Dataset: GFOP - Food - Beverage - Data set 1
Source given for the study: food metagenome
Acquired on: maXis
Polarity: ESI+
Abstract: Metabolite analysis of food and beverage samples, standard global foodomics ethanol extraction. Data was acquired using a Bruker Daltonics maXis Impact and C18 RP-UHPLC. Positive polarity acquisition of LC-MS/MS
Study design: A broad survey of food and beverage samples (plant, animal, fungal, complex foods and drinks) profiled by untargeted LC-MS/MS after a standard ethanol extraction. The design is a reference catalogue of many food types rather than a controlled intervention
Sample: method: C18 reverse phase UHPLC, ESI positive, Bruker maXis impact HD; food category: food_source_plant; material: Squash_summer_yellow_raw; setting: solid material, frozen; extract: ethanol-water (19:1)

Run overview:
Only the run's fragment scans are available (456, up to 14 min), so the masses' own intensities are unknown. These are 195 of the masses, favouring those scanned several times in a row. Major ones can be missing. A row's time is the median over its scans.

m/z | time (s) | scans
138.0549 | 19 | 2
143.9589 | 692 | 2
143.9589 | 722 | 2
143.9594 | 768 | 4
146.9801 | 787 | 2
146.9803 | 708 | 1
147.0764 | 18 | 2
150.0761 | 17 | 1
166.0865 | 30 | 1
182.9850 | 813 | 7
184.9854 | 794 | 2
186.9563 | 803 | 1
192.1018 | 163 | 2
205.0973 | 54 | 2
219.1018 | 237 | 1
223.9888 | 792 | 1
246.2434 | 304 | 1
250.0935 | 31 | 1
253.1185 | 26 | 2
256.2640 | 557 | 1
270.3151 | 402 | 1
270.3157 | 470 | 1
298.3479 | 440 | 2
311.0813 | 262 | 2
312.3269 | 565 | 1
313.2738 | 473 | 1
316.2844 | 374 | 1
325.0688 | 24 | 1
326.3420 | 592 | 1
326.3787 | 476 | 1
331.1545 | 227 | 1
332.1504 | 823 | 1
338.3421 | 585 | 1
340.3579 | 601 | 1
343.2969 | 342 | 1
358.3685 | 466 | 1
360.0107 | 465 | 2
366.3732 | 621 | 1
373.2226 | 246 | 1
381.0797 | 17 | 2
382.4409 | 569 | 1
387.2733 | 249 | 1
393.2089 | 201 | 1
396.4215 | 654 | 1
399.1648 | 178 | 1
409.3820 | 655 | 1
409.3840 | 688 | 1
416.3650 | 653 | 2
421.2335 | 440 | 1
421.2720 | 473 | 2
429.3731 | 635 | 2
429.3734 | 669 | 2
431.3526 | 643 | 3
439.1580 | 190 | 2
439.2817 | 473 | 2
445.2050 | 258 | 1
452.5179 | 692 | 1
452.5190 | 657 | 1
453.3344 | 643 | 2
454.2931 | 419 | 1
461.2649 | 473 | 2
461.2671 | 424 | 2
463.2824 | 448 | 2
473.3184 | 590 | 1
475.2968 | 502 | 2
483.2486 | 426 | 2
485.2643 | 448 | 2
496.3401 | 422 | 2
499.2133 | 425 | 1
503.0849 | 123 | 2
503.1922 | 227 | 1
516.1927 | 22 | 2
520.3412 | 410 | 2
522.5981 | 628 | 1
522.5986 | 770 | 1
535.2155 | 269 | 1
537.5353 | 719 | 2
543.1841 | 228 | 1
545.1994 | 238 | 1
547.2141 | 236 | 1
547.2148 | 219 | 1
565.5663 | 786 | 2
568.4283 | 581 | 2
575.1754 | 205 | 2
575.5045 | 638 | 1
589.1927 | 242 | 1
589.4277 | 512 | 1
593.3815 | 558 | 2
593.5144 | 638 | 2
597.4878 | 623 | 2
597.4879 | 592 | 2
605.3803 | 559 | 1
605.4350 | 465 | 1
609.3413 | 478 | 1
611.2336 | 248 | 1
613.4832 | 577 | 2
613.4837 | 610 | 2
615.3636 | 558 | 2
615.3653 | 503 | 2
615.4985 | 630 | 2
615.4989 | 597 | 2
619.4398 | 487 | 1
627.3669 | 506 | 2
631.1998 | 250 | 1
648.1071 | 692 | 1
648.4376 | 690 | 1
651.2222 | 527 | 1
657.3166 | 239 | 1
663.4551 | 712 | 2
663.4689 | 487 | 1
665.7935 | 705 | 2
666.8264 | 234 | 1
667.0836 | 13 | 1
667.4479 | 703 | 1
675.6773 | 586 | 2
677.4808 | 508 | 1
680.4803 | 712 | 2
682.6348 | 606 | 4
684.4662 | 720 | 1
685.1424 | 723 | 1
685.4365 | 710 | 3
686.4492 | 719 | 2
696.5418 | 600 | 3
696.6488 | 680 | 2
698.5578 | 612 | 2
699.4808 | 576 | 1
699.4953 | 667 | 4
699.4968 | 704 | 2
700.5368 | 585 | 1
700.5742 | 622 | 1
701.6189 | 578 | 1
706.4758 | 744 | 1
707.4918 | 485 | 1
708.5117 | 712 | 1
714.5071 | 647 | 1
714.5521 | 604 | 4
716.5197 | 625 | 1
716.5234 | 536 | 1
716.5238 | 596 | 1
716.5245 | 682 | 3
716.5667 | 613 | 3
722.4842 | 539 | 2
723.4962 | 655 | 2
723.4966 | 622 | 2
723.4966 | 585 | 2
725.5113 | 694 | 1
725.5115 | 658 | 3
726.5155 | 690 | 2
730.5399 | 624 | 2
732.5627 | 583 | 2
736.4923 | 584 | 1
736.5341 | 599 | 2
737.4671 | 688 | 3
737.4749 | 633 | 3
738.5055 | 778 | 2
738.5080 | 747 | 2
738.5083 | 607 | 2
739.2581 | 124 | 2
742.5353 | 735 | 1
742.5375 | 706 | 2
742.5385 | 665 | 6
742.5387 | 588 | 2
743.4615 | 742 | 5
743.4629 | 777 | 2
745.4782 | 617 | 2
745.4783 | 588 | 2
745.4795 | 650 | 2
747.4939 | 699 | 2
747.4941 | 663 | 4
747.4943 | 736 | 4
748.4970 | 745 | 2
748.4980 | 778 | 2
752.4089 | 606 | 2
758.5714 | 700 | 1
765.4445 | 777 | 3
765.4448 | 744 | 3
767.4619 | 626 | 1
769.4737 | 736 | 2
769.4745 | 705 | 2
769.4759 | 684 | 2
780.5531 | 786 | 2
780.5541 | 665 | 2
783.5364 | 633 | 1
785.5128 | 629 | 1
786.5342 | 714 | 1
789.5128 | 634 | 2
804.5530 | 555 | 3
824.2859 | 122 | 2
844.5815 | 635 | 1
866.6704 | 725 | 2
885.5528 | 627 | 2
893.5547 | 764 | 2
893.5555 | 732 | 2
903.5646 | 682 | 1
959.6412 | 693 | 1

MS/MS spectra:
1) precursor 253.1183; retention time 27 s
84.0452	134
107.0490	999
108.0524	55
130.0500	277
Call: [M+H]+ of C12H16N2O4; a weak lead is NC(CCC(=O)NCc1ccccc1O)C(=O)O or something close to it. Class: Carboxylic acids and derivatives.
Peak formulas, by exact mass:
  84.0452 C4H6NO+
  107.0490 C7H7O+
  130.0500 C5H8NO3+

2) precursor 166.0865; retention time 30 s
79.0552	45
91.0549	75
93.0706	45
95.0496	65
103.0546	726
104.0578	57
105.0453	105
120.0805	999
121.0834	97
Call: Phenylalanine, C9H11NO2, [M+H]+, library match (level 2). SMILES NC(Cc1ccccc1)C(=O)O. (Organic acids and derivatives / Carboxylic acids and derivatives).
Peak formulas, by exact mass:
  79.0552 C6H7+ (loss of C3H5NO2)
  91.0549 C7H7+ benzyl/tropylium
  93.0706 C7H9+ (loss of C2H3NO2)
  95.0496 C6H7O+ (loss of C3H5NO)
  103.0546 C8H7+ (loss of CH5NO2)
  120.0805 C8H10N+ phenylalanine immonium

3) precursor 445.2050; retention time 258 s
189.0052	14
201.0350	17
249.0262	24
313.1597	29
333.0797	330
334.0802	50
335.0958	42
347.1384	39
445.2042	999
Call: [M+Na]+ of C19H34O10; a weak lead is 1-Octen-3-yl primeveroside, C=CC(CCCCC)OC1OC(COC2OCC(O)C(O)C2O)C(O)C(O)C1O or something close to it. Class: Fatty Acyls. This scan alone may not settle the call.
Peak formulas, by exact mass:
  333.0797 C11H18NaO10+
  335.0958 C11H20NaO10+
  445.2042 C19H34NaO10+ (precursor)
Chance of each structure for C19H34O10 [M+Na]+:
  0.31 1-Octen-3-yl primeveroside, C=CC(CCCCC)OC1OC(COC2OCC(O)C(O)C2O)C(O)C(O)C1O
  0.69 not listed

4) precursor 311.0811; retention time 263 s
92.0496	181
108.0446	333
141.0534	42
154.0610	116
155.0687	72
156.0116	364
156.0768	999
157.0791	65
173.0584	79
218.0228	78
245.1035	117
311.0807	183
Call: Likely Sulfadimethoxine, COc1cc(NS(=O)(=O)c2ccc(N)cc2)nc(OC)n1 (C12H14N4O4S, [M+H]+). Class: Benzene and substituted derivatives.
Peak formulas, by exact mass:
  92.0496 C6H6N+
  108.0446 C6H6NO+
  154.0610 C6H8N3O2+
  156.0116 C6H6NO2S+
  156.0768 C6H10N3O2+
  218.0228 C6H8N3O4S+ (loss of C6H7N)
  245.1035 C12H13N4O2+ (loss of H2O2S)
  311.0807 C12H15N4O4S+ (precursor)
Chance of each structure for C12H14N4O4S [M+H]+:
  0.79 Sulfadimethoxine, COc1cc(NS(=O)(=O)c2ccc(N)cc2)nc(OC)n1
  0.09 sulphamoprine, COc1cc(OC)nc(NS(=O)(=O)c2ccc(N)cc2)n1
  0.05 Sulfadoxine, COc1ncnc(NS(=O)(=O)c2ccc(N)cc2)c1OC
  0.07 not listed

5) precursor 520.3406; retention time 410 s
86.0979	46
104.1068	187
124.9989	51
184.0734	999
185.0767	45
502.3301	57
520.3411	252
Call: lysophosphatidylcholine; LPC 18:2; C26H50NO7P; [M+H]+. Double-bond position and branching are not determined.
Peak formulas, by exact mass:
  104.1068 C5H14NO+
  184.0734 C5H15NO4P+
  502.3301 C26H49NO6P+ (loss of H2O)
  520.3411 C26H51NO7P+ (precursor)

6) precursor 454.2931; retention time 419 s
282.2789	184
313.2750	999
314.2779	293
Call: Lipid: LPE 16:0 (C21H44NO7P, [M+H]+).
Peak formulas, by exact mass:
  282.2789 C18H36NO+
  313.2750 C19H37O3+

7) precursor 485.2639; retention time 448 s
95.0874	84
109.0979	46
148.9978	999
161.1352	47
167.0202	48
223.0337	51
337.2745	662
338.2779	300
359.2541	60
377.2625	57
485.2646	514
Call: [M+Na]+ of C23H43O7P; a weak lead is CCCCCC=CCC=CCCCCCCCC(=O)OCC(O)COP(=O)(O)OCC or something close to it. Class: Glycerophospholipids.
Peak formulas, by exact mass:
  148.9978 C2H7NaO4P+
  223.0337 C5H13NaO6P+
  337.2745 C21H37O3+
  485.2646 C23H43NaO7P+ (precursor)
Chance of each structure for C23H43O7P [M+Na]+:
  0.35 CCCCCC=CCC=CCCCCCCCC(=O)OCC(O)COP(=O)(O)OCC
  0.07 CCCCCC=CCC=CCCCCCCCC(=O)OCC(O)COP(=O)(OC)OC (in silico)
  0.58 not listed

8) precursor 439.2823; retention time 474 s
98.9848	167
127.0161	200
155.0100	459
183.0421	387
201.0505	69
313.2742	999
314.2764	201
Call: [M+H]+ of C21H43O7P; a weak lead is CCCCCCCCCCCCCCCC(=O)OCC(O)COP(=O)(O)OCC or something close to it. Class: Glycerophospholipids.
Peak formulas, by exact mass:
  98.9848 H4O4P+
  127.0161 C2H8O4P+
  155.0100 C3H8O5P+
  183.0421 C5H12O5P+
  313.2742 C19H37O3+

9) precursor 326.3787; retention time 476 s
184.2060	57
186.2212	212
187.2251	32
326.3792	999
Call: Didecyl-dimethylammonium, CCCCCCCCCC[N+](C)(C)CCCCCCCCCC or a close isomer (C22H48N, [M]+). Class: Organonitrogen compounds.
Peak formulas, by exact mass:
  184.2060 C12H26N+
  186.2212 C12H28N+
  326.3792 C22H48N+ (precursor)

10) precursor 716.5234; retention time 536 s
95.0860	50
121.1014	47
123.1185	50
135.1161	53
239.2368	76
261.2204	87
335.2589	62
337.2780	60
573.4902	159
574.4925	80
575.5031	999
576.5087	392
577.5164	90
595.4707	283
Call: [M+H]+ of PE 34:2, C39H74NO8P (rule-based lipid annotation). Only the total of carbons and double bonds is known.
Peak formulas, by exact mass:
  95.0860 C7H11+
  121.1014 C9H13+
  135.1161 C10H15+
  239.2368 C16H31O+
  335.2589 C21H35O3+
  573.4902 C37H65O4+
  575.5031 C37H67O4+
  595.4707 C32H68O7P+

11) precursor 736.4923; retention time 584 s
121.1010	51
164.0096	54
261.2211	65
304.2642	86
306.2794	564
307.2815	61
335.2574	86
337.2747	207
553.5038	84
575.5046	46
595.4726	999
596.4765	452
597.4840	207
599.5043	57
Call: Fragments are those of a phosphatidylethanolamine. Mass fits PE 36:6, C41H70NO8P, as [M+H]+.
Peak formulas, by exact mass:
  121.1010 C9H13+
  261.2211 C18H29O+
  304.2642 C20H34NO+
  306.2794 C20H36NO+
  335.2574 C21H35O3+
  337.2747 C21H37O3+
  575.5046 C37H67O4+
  595.4726 C39H63O4+
  599.5043 C39H67O4+

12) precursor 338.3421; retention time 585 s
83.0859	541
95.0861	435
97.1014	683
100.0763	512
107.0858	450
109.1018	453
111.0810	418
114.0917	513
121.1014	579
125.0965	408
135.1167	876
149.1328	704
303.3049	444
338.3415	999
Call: FA 22:1 amide, C22H43NO, [M+H]+ (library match). The chain is known only by its carbons and double bonds. Belongs to fatty acid amide.
Peak formulas, by exact mass:
  83.0859 C6H11+
  95.0861 C7H11+
  97.1014 C7H13+
  100.0763 C5H10NO+
  107.0858 C8H11+
  109.1018 C8H13+
  111.0810 C7H11O+
  114.0917 C6H12NO+
  121.1014 C9H13+
  125.0965 C8H13O+
  135.1167 C10H15+
  149.1328 C11H17+
  303.3049 C22H39+ (loss of H2O + NH3)
  338.3415 C22H44NO+ (precursor)

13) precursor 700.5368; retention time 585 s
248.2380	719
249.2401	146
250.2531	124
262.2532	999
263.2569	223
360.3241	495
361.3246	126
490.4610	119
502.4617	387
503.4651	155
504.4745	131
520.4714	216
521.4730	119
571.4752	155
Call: [M+H]+ of HexCer 33:2;O3, C39H73NO9.
Peak formulas, by exact mass:
  248.2380 C17H30N+
  250.2531 C17H32N+
  262.2532 C18H32N+
  490.4610 C32H60NO2+
  502.4617 C33H60NO2+
  520.4714 C33H62NO3+
  521.4730 C37H61O+

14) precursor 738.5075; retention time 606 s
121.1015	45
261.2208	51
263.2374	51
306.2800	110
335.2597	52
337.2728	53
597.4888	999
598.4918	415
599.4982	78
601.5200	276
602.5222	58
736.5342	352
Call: Fragments are those of a phosphatidylethanolamine. Mass fits PE 36:5, C41H72NO8P, as [M+H]+.
Peak formulas, by exact mass:
  121.1015 C9H13+
  261.2208 C18H29O+
  263.2374 C18H31O+
  306.2800 C20H36NO+
  335.2597 C21H35O3+
  597.4888 C39H65O4+
  601.5200 C39H69O4+

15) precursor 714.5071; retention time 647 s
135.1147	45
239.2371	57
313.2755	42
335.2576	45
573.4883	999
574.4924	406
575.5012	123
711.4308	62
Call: [M+H]+ of PE 34:3, C39H72NO8P (rule-based lipid annotation). Only the total of carbons and double bonds is known.
Peak formulas, by exact mass:
  239.2371 C16H31O+
  335.2576 C21H35O3+
  573.4883 C37H65O4+

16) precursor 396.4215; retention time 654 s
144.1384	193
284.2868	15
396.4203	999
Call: [M+H]+ of C26H53NO; a weak lead is N-octadecyloctanamide, CCCCCCCCCCCCCCCCCCNC(=O)CCCCCCC or something close to it. Class: Fatty Acyls. This scan alone may not settle the call.
Peak formulas, by exact mass:
  144.1384 C8H18NO+
  396.4203 C26H54NO+ (precursor)

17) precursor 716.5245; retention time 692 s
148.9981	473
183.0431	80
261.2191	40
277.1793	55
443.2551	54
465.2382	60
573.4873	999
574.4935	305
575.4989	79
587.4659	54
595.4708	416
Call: [M+NH4]+ of C39H71O8P; a weak lead is CCC=CCC=CCC=CCCCCCCCC(=O)OC(COC(=O)CCCCCCCCCCCCCCC)COP(=O)(O)OCC or something close to it.
Peak formulas, by exact mass:
  277.1793 C17H25O3+
  443.2551 C23H40O6P+
  573.4873 C37H65O4+
  587.4659 C37H63O5+
  595.4708 C32H68O7P+

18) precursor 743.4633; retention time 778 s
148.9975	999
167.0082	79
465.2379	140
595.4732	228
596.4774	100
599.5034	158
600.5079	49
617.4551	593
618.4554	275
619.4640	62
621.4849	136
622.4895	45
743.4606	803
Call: [M+Na]+ of C41H69O8P; a weak lead is CCC=CCC=CCC=CCCCCCCCC(=O)OCC(COP(=O)(O)OCC)OC(=O)CCCCCCCC=CCC=CCC=CCC or something close to it. Class: Glycerophospholipids.
Peak formulas, by exact mass:
  148.9975 C2H7NaO4P+
  167.0082 C2H9NaO5P+
  465.2379 C23H39NaO6P+
  595.4732 C39H63O4+
  621.4849 C39H66NaO4+
  743.4606 C41H69NaO8P+ (precursor)

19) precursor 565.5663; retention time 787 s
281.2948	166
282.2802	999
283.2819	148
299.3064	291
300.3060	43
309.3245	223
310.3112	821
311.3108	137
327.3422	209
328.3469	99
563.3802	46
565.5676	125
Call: [M+H]+ of C36H72N2O2; a weak lead is N-[2-(hexadecanoylamino)ethyl]octadecanamide, CCCCCCCCCCCCCCCCCC(=O)NCCNC(=O)CCCCCCCCCCCCCCC or something close to it. Class: Fatty Acyls.
Peak formulas, by exact mass:
  281.2948 C18H37N2+
  282.2802 C18H36NO+
  299.3064 C18H39N2O+
  310.3112 C20H40NO+
  565.5676 C36H73N2O2+ (precursor)

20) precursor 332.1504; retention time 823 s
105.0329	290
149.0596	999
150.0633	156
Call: Tentatively Diethylene glycol dibenzoate, O=C(OCCOCCOC(=O)c1ccccc1)c1ccccc1 (C18H18O5, [M+NH4]+). Class: Benzene and substituted derivatives.
Peak formulas, by exact mass:
  105.0329 C7H5O+
  149.0596 C9H9O2+
Chance of each structure for C18H18O5 [M+NH4]+:
  0.57 Diethylene glycol dibenzoate, O=C(OCCOCCOC(=O)c1ccccc1)c1ccccc1
  0.43 not listed

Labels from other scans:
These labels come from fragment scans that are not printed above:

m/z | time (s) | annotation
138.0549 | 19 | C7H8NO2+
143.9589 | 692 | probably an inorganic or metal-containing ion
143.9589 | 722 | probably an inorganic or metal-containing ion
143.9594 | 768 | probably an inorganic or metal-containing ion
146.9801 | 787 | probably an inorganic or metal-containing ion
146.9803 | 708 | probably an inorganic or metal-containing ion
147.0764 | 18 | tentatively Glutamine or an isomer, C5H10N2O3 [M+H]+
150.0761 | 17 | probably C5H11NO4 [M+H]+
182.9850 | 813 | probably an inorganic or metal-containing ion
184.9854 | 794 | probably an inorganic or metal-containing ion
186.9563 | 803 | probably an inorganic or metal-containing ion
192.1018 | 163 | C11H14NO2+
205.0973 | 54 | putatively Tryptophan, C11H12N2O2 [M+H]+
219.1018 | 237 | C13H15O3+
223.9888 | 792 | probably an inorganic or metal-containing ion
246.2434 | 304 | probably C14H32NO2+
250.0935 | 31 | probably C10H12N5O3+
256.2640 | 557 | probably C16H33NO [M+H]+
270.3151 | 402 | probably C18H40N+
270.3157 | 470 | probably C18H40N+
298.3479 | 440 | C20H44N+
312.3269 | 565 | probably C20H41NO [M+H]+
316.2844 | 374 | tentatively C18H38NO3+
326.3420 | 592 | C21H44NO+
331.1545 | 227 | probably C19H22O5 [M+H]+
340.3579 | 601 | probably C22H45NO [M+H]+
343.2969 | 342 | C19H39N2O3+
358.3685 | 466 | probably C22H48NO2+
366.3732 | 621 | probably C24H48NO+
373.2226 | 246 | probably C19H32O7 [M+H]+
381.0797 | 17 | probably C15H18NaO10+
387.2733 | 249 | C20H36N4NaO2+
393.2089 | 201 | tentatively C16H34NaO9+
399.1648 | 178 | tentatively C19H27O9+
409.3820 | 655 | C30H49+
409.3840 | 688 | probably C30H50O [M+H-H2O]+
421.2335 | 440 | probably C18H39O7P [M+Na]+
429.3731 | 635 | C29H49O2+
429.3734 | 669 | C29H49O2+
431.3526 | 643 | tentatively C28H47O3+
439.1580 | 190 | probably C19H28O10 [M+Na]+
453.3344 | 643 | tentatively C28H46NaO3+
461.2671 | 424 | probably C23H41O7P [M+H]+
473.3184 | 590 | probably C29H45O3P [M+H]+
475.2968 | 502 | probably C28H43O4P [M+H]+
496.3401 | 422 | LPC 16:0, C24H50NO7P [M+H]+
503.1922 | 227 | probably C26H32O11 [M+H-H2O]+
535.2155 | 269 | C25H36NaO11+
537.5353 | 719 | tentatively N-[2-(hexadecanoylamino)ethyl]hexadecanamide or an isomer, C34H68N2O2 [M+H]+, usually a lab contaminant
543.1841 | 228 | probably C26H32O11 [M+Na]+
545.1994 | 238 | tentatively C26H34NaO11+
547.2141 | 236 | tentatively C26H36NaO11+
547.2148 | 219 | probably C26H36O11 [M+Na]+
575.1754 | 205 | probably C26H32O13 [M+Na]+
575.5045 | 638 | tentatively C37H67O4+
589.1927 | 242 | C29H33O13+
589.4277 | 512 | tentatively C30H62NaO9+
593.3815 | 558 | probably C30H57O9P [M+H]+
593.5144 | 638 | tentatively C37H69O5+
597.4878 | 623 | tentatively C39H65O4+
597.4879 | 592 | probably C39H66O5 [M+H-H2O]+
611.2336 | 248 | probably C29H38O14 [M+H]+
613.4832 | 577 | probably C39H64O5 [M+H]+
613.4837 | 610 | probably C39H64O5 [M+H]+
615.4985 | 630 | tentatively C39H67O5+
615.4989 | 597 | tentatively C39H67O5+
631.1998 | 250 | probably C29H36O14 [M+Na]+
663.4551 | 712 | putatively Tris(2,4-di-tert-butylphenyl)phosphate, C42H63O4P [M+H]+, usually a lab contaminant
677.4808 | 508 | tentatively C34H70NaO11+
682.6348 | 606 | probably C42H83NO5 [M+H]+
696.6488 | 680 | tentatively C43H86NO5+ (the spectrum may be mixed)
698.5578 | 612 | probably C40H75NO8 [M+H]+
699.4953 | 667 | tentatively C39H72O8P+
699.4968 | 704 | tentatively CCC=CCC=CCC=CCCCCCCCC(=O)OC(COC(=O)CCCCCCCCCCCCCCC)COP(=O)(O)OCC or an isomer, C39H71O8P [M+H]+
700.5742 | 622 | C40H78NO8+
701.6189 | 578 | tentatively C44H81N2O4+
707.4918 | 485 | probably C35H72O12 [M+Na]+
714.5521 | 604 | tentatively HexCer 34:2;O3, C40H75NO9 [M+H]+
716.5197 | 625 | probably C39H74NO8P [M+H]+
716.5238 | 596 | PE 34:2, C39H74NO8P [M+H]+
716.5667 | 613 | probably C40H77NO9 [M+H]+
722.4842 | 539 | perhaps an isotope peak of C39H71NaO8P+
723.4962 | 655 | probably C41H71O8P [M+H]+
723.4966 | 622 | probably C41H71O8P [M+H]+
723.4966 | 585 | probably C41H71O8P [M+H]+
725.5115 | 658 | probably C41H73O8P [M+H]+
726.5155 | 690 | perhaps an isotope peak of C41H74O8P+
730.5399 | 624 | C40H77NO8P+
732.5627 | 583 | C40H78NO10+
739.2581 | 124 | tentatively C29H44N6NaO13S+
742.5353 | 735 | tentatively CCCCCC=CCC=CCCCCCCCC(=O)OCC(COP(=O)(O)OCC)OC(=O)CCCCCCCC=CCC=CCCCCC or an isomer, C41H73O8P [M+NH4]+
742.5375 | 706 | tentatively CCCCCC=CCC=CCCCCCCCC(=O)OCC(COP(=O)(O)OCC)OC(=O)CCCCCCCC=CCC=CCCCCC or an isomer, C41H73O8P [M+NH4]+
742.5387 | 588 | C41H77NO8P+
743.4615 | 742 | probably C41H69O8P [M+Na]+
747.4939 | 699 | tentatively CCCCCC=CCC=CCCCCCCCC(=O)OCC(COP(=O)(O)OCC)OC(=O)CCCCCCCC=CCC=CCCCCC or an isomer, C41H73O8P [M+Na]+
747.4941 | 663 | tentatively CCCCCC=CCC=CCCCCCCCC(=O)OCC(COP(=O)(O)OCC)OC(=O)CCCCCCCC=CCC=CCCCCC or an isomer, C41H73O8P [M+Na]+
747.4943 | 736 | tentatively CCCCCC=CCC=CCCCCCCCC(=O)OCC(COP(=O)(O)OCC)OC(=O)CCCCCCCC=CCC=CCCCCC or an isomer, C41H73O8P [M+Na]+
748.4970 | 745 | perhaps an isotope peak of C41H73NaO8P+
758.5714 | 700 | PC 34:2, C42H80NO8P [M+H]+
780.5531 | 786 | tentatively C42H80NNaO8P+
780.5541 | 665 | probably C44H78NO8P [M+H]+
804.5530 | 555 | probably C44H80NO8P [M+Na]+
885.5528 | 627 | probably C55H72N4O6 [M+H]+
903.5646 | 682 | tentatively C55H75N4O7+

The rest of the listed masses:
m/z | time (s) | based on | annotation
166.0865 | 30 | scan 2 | putatively Phenylalanine, C9H11NO2 [M+H]+
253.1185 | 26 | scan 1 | tentatively NC(CCC(=O)NCc1ccccc1O)C(=O)O or an isomer, C12H16N2O4 [M+H]+
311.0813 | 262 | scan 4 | likely Sulfadimethoxine, C12H14N4O4S [M+H]+, often an added standard
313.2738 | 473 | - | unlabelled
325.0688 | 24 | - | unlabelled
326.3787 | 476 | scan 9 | Didecyl-dimethylammonium or an isomer, C22H48N [M]+, usually a lab contaminant
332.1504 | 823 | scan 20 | tentatively Diethylene glycol dibenzoate, C18H18O5 [M+NH4]+, usually a lab contaminant
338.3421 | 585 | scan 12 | putatively FA 22:1 amide, C22H43NO [M+H]+, usually a lab contaminant
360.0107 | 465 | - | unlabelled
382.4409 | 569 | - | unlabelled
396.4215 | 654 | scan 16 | tentatively N-octadecyloctanamide or an isomer, C26H53NO [M+H]+
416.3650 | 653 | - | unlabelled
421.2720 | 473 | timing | probably [M+H-H2O]+ of the molecule that gives 439.2817 (tentatively CCCCCCCCCCCCCCCC(=O)OCC(O)COP(=O)(O)OCC or an isomer)
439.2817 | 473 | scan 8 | tentatively CCCCCCCCCCCCCCCC(=O)OCC(O)COP(=O)(O)OCC or an isomer, C21H43O7P [M+H]+
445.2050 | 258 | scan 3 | tentatively 1-Octen-3-yl primeveroside or an isomer, C19H34O10 [M+Na]+
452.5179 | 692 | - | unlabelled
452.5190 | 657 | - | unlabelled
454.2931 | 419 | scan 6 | LPE 16:0, C21H44NO7P [M+H]+
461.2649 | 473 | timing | probably [M+Na]+ of the molecule that gives 439.2817 (tentatively CCCCCCCCCCCCCCCC(=O)OCC(O)COP(=O)(O)OCC or an isomer)
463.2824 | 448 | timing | probably [M+H]+ of the molecule that gives 485.2643 (tentatively CCCCCC=CCC=CCCCCCCCC(=O)OCC(O)COP(=O)(O)OCC or an isomer)
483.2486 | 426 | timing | probably [M+Na]+ of the molecule that gives 461.2671 (C23H41O7P)
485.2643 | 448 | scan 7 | tentatively CCCCCC=CCC=CCCCCCCCC(=O)OCC(O)COP(=O)(O)OCC or an isomer, C23H43O7P [M+Na]+
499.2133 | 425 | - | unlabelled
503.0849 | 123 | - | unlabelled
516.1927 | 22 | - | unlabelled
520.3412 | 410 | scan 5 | LPC 18:2, C26H50NO7P [M+H]+
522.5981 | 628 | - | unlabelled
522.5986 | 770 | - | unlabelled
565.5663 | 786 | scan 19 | tentatively N-[2-(hexadecanoylamino)ethyl]octadecanamide or an isomer, C36H72N2O2 [M+H]+, usually a lab contaminant
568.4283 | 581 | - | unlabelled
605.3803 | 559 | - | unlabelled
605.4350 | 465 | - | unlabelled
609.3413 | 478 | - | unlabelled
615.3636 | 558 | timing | probably [M+Na]+ of the molecule that gives 593.3815 (C30H57O9P)
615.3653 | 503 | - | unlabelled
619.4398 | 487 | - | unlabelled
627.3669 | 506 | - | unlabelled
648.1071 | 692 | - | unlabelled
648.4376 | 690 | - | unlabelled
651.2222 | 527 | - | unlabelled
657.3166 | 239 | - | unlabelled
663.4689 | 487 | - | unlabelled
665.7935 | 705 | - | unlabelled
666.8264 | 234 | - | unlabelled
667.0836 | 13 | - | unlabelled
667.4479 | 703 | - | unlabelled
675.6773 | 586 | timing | probably [2M+H]+ of the molecule that gives 338.3421 (putatively FA 22:1 amide), usually a lab contaminant
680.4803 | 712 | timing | probably [M+NH4]+ of the molecule that gives 663.4551 (putatively Tris(2,4-di-tert-butylphenyl)phosphate), usually a lab contaminant
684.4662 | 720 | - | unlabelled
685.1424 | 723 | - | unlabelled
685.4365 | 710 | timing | probably [M+Na]+ of the molecule that gives 663.4551 (putatively Tris(2,4-di-tert-butylphenyl)phosphate), usually a lab contaminant
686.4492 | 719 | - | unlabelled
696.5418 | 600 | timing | probably [M+H-H2O]+ of the molecule that gives 714.5521 (tentatively HexCer 34:2;O3)
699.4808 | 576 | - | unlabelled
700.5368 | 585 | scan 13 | HexCer 33:2;O3, C39H73NO9 [M+H]+
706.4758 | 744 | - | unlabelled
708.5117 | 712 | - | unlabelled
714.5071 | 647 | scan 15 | PE 34:3, C39H72NO8P [M+H]+
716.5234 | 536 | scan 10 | PE 34:2, C39H74NO8P [M+H]+
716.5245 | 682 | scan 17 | tentatively CCC=CCC=CCC=CCCCCCCCC(=O)OC(COC(=O)CCCCCCCCCCCCCCC)COP(=O)(O)OCC or an isomer, C39H71O8P [M+NH4]+
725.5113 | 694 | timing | probably [M+H]+ of the molecule that gives 747.4939 (C41H73O8P)
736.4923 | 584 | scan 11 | PE 36:6, C41H70NO8P [M+H]+
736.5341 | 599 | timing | probably [M+Na]+ of the molecule that gives 714.5521 (tentatively HexCer 34:2;O3)
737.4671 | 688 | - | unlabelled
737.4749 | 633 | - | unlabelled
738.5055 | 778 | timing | probably [M+NH4]+ of the molecule that gives 743.4629 (C41H69O8P)
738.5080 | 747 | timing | probably [M+NH4]+ of the molecule that gives 743.4615 (C41H69O8P)
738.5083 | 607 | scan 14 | PE 36:5, C41H72NO8P [M+H]+
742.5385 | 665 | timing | probably [M+NH4]+ of the molecule that gives 747.4941 (C41H73O8P)
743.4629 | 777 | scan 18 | tentatively CCC=CCC=CCC=CCCCCCCCC(=O)OCC(COP(=O)(O)OCC)OC(=O)CCCCCCCC=CCC=CCC=CCC or an isomer, C41H69O8P [M+Na]+
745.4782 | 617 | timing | probably [M+Na]+ of the molecule that gives 723.4966 (C41H71O8P)
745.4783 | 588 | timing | probably [M+Na]+ of the molecule that gives 723.4966 (C41H71O8P)
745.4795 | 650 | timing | probably [M+Na]+ of the molecule that gives 723.4962 (C41H71O8P)
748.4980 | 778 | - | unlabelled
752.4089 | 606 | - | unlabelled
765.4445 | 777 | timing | probably [M+2Na-H]+ of the molecule that gives 743.4629 (C41H69O8P)
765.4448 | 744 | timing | probably [M+2Na-H]+ of the molecule that gives 743.4615 (C41H69O8P)
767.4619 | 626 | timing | probably [M+2Na-H]+ of the molecule that gives 723.4966 (C41H71O8P)
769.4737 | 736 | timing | probably [M+2Na-H]+ of the molecule that gives 742.5353 (C41H73O8P)
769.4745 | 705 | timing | probably [M+2Na-H]+ of the molecule that gives 742.5375 (C41H73O8P)
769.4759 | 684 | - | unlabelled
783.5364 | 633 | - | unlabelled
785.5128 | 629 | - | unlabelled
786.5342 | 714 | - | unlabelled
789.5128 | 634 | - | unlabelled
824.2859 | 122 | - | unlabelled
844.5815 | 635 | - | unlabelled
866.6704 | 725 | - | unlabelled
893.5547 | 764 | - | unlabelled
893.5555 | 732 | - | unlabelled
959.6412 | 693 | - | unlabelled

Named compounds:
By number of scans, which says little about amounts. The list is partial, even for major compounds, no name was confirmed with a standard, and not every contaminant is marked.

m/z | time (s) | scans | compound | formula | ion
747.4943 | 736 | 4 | tentatively CCCCCC=CCC=CCCCCCCCC(=O)OCC(COP(=O)(O)OCC)OC(=O)CCCCCCCC=CCC=CCCCCC or an isomer | C41H73O8P | [M+Na]+
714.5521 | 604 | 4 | tentatively HexCer 34:2;O3 | C40H75NO9 | [M+H]+
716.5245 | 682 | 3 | tentatively CCC=CCC=CCC=CCCCCCCCC(=O)OC(COC(=O)CCCCCCCCCCCCCCC)COP(=O)(O)OCC or an isomer | C39H71O8P | [M+NH4]+
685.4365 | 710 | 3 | putatively Tris(2,4-di-tert-butylphenyl)phosphate, usually a lab contaminant | C42H63O4P | probably [M+Na]+
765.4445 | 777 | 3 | tentatively CCC=CCC=CCC=CCCCCCCCC(=O)OCC(COP(=O)(O)OCC)OC(=O)CCCCCCCC=CCC=CCC=CCC or an isomer | C41H69O8P | probably [M+2Na-H]+
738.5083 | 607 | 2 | PE 36:5 | C41H72NO8P | [M+H]+
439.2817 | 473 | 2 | tentatively CCCCCCCCCCCCCCCC(=O)OCC(O)COP(=O)(O)OCC or an isomer | C21H43O7P | [M+H]+
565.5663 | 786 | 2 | tentatively N-[2-(hexadecanoylamino)ethyl]octadecanamide or an isomer, usually a lab contaminant | C36H72N2O2 | [M+H]+
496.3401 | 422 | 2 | LPC 16:0 | C24H50NO7P | [M+H]+
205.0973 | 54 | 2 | putatively Tryptophan | C11H12N2O2 | [M+H]+
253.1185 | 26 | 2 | tentatively NC(CCC(=O)NCc1ccccc1O)C(=O)O or an isomer | C12H16N2O4 | [M+H]+
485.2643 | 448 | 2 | tentatively CCCCCC=CCC=CCCCCCCCC(=O)OCC(O)COP(=O)(O)OCC or an isomer | C23H43O7P | [M+Na]+
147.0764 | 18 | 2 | tentatively Glutamine or an isomer | C5H10N2O3 | [M+H]+
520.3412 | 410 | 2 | LPC 18:2 | C26H50NO7P | [M+H]+
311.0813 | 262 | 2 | likely Sulfadimethoxine, often an added standard | C12H14N4O4S | [M+H]+
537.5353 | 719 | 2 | tentatively N-[2-(hexadecanoylamino)ethyl]hexadecanamide or an isomer, usually a lab contaminant | C34H68N2O2 | [M+H]+
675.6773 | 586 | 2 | putatively FA 22:1 amide, usually a lab contaminant | C22H43NO | probably [2M+H]+
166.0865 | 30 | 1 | putatively Phenylalanine | C9H11NO2 | [M+H]+
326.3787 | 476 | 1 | Didecyl-dimethylammonium or an isomer, usually a lab contaminant | C22H48N | [M]+
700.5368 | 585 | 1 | HexCer 33:2;O3 | C39H73NO9 | [M+H]+
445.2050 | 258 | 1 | tentatively 1-Octen-3-yl primeveroside or an isomer | C19H34O10 | [M+Na]+
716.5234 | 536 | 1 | PE 34:2 | C39H74NO8P | [M+H]+
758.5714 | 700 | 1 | PC 34:2 | C42H80NO8P | [M+H]+
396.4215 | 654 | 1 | tentatively N-octadecyloctanamide or an isomer | C26H53NO | [M+H]+
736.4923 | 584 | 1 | PE 36:6 | C41H70NO8P | [M+H]+
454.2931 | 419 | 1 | LPE 16:0 | C21H44NO7P | [M+H]+
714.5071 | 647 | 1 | PE 34:3 | C39H72NO8P | [M+H]+
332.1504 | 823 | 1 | tentatively Diethylene glycol dibenzoate, usually a lab contaminant | C18H18O5 | [M+NH4]+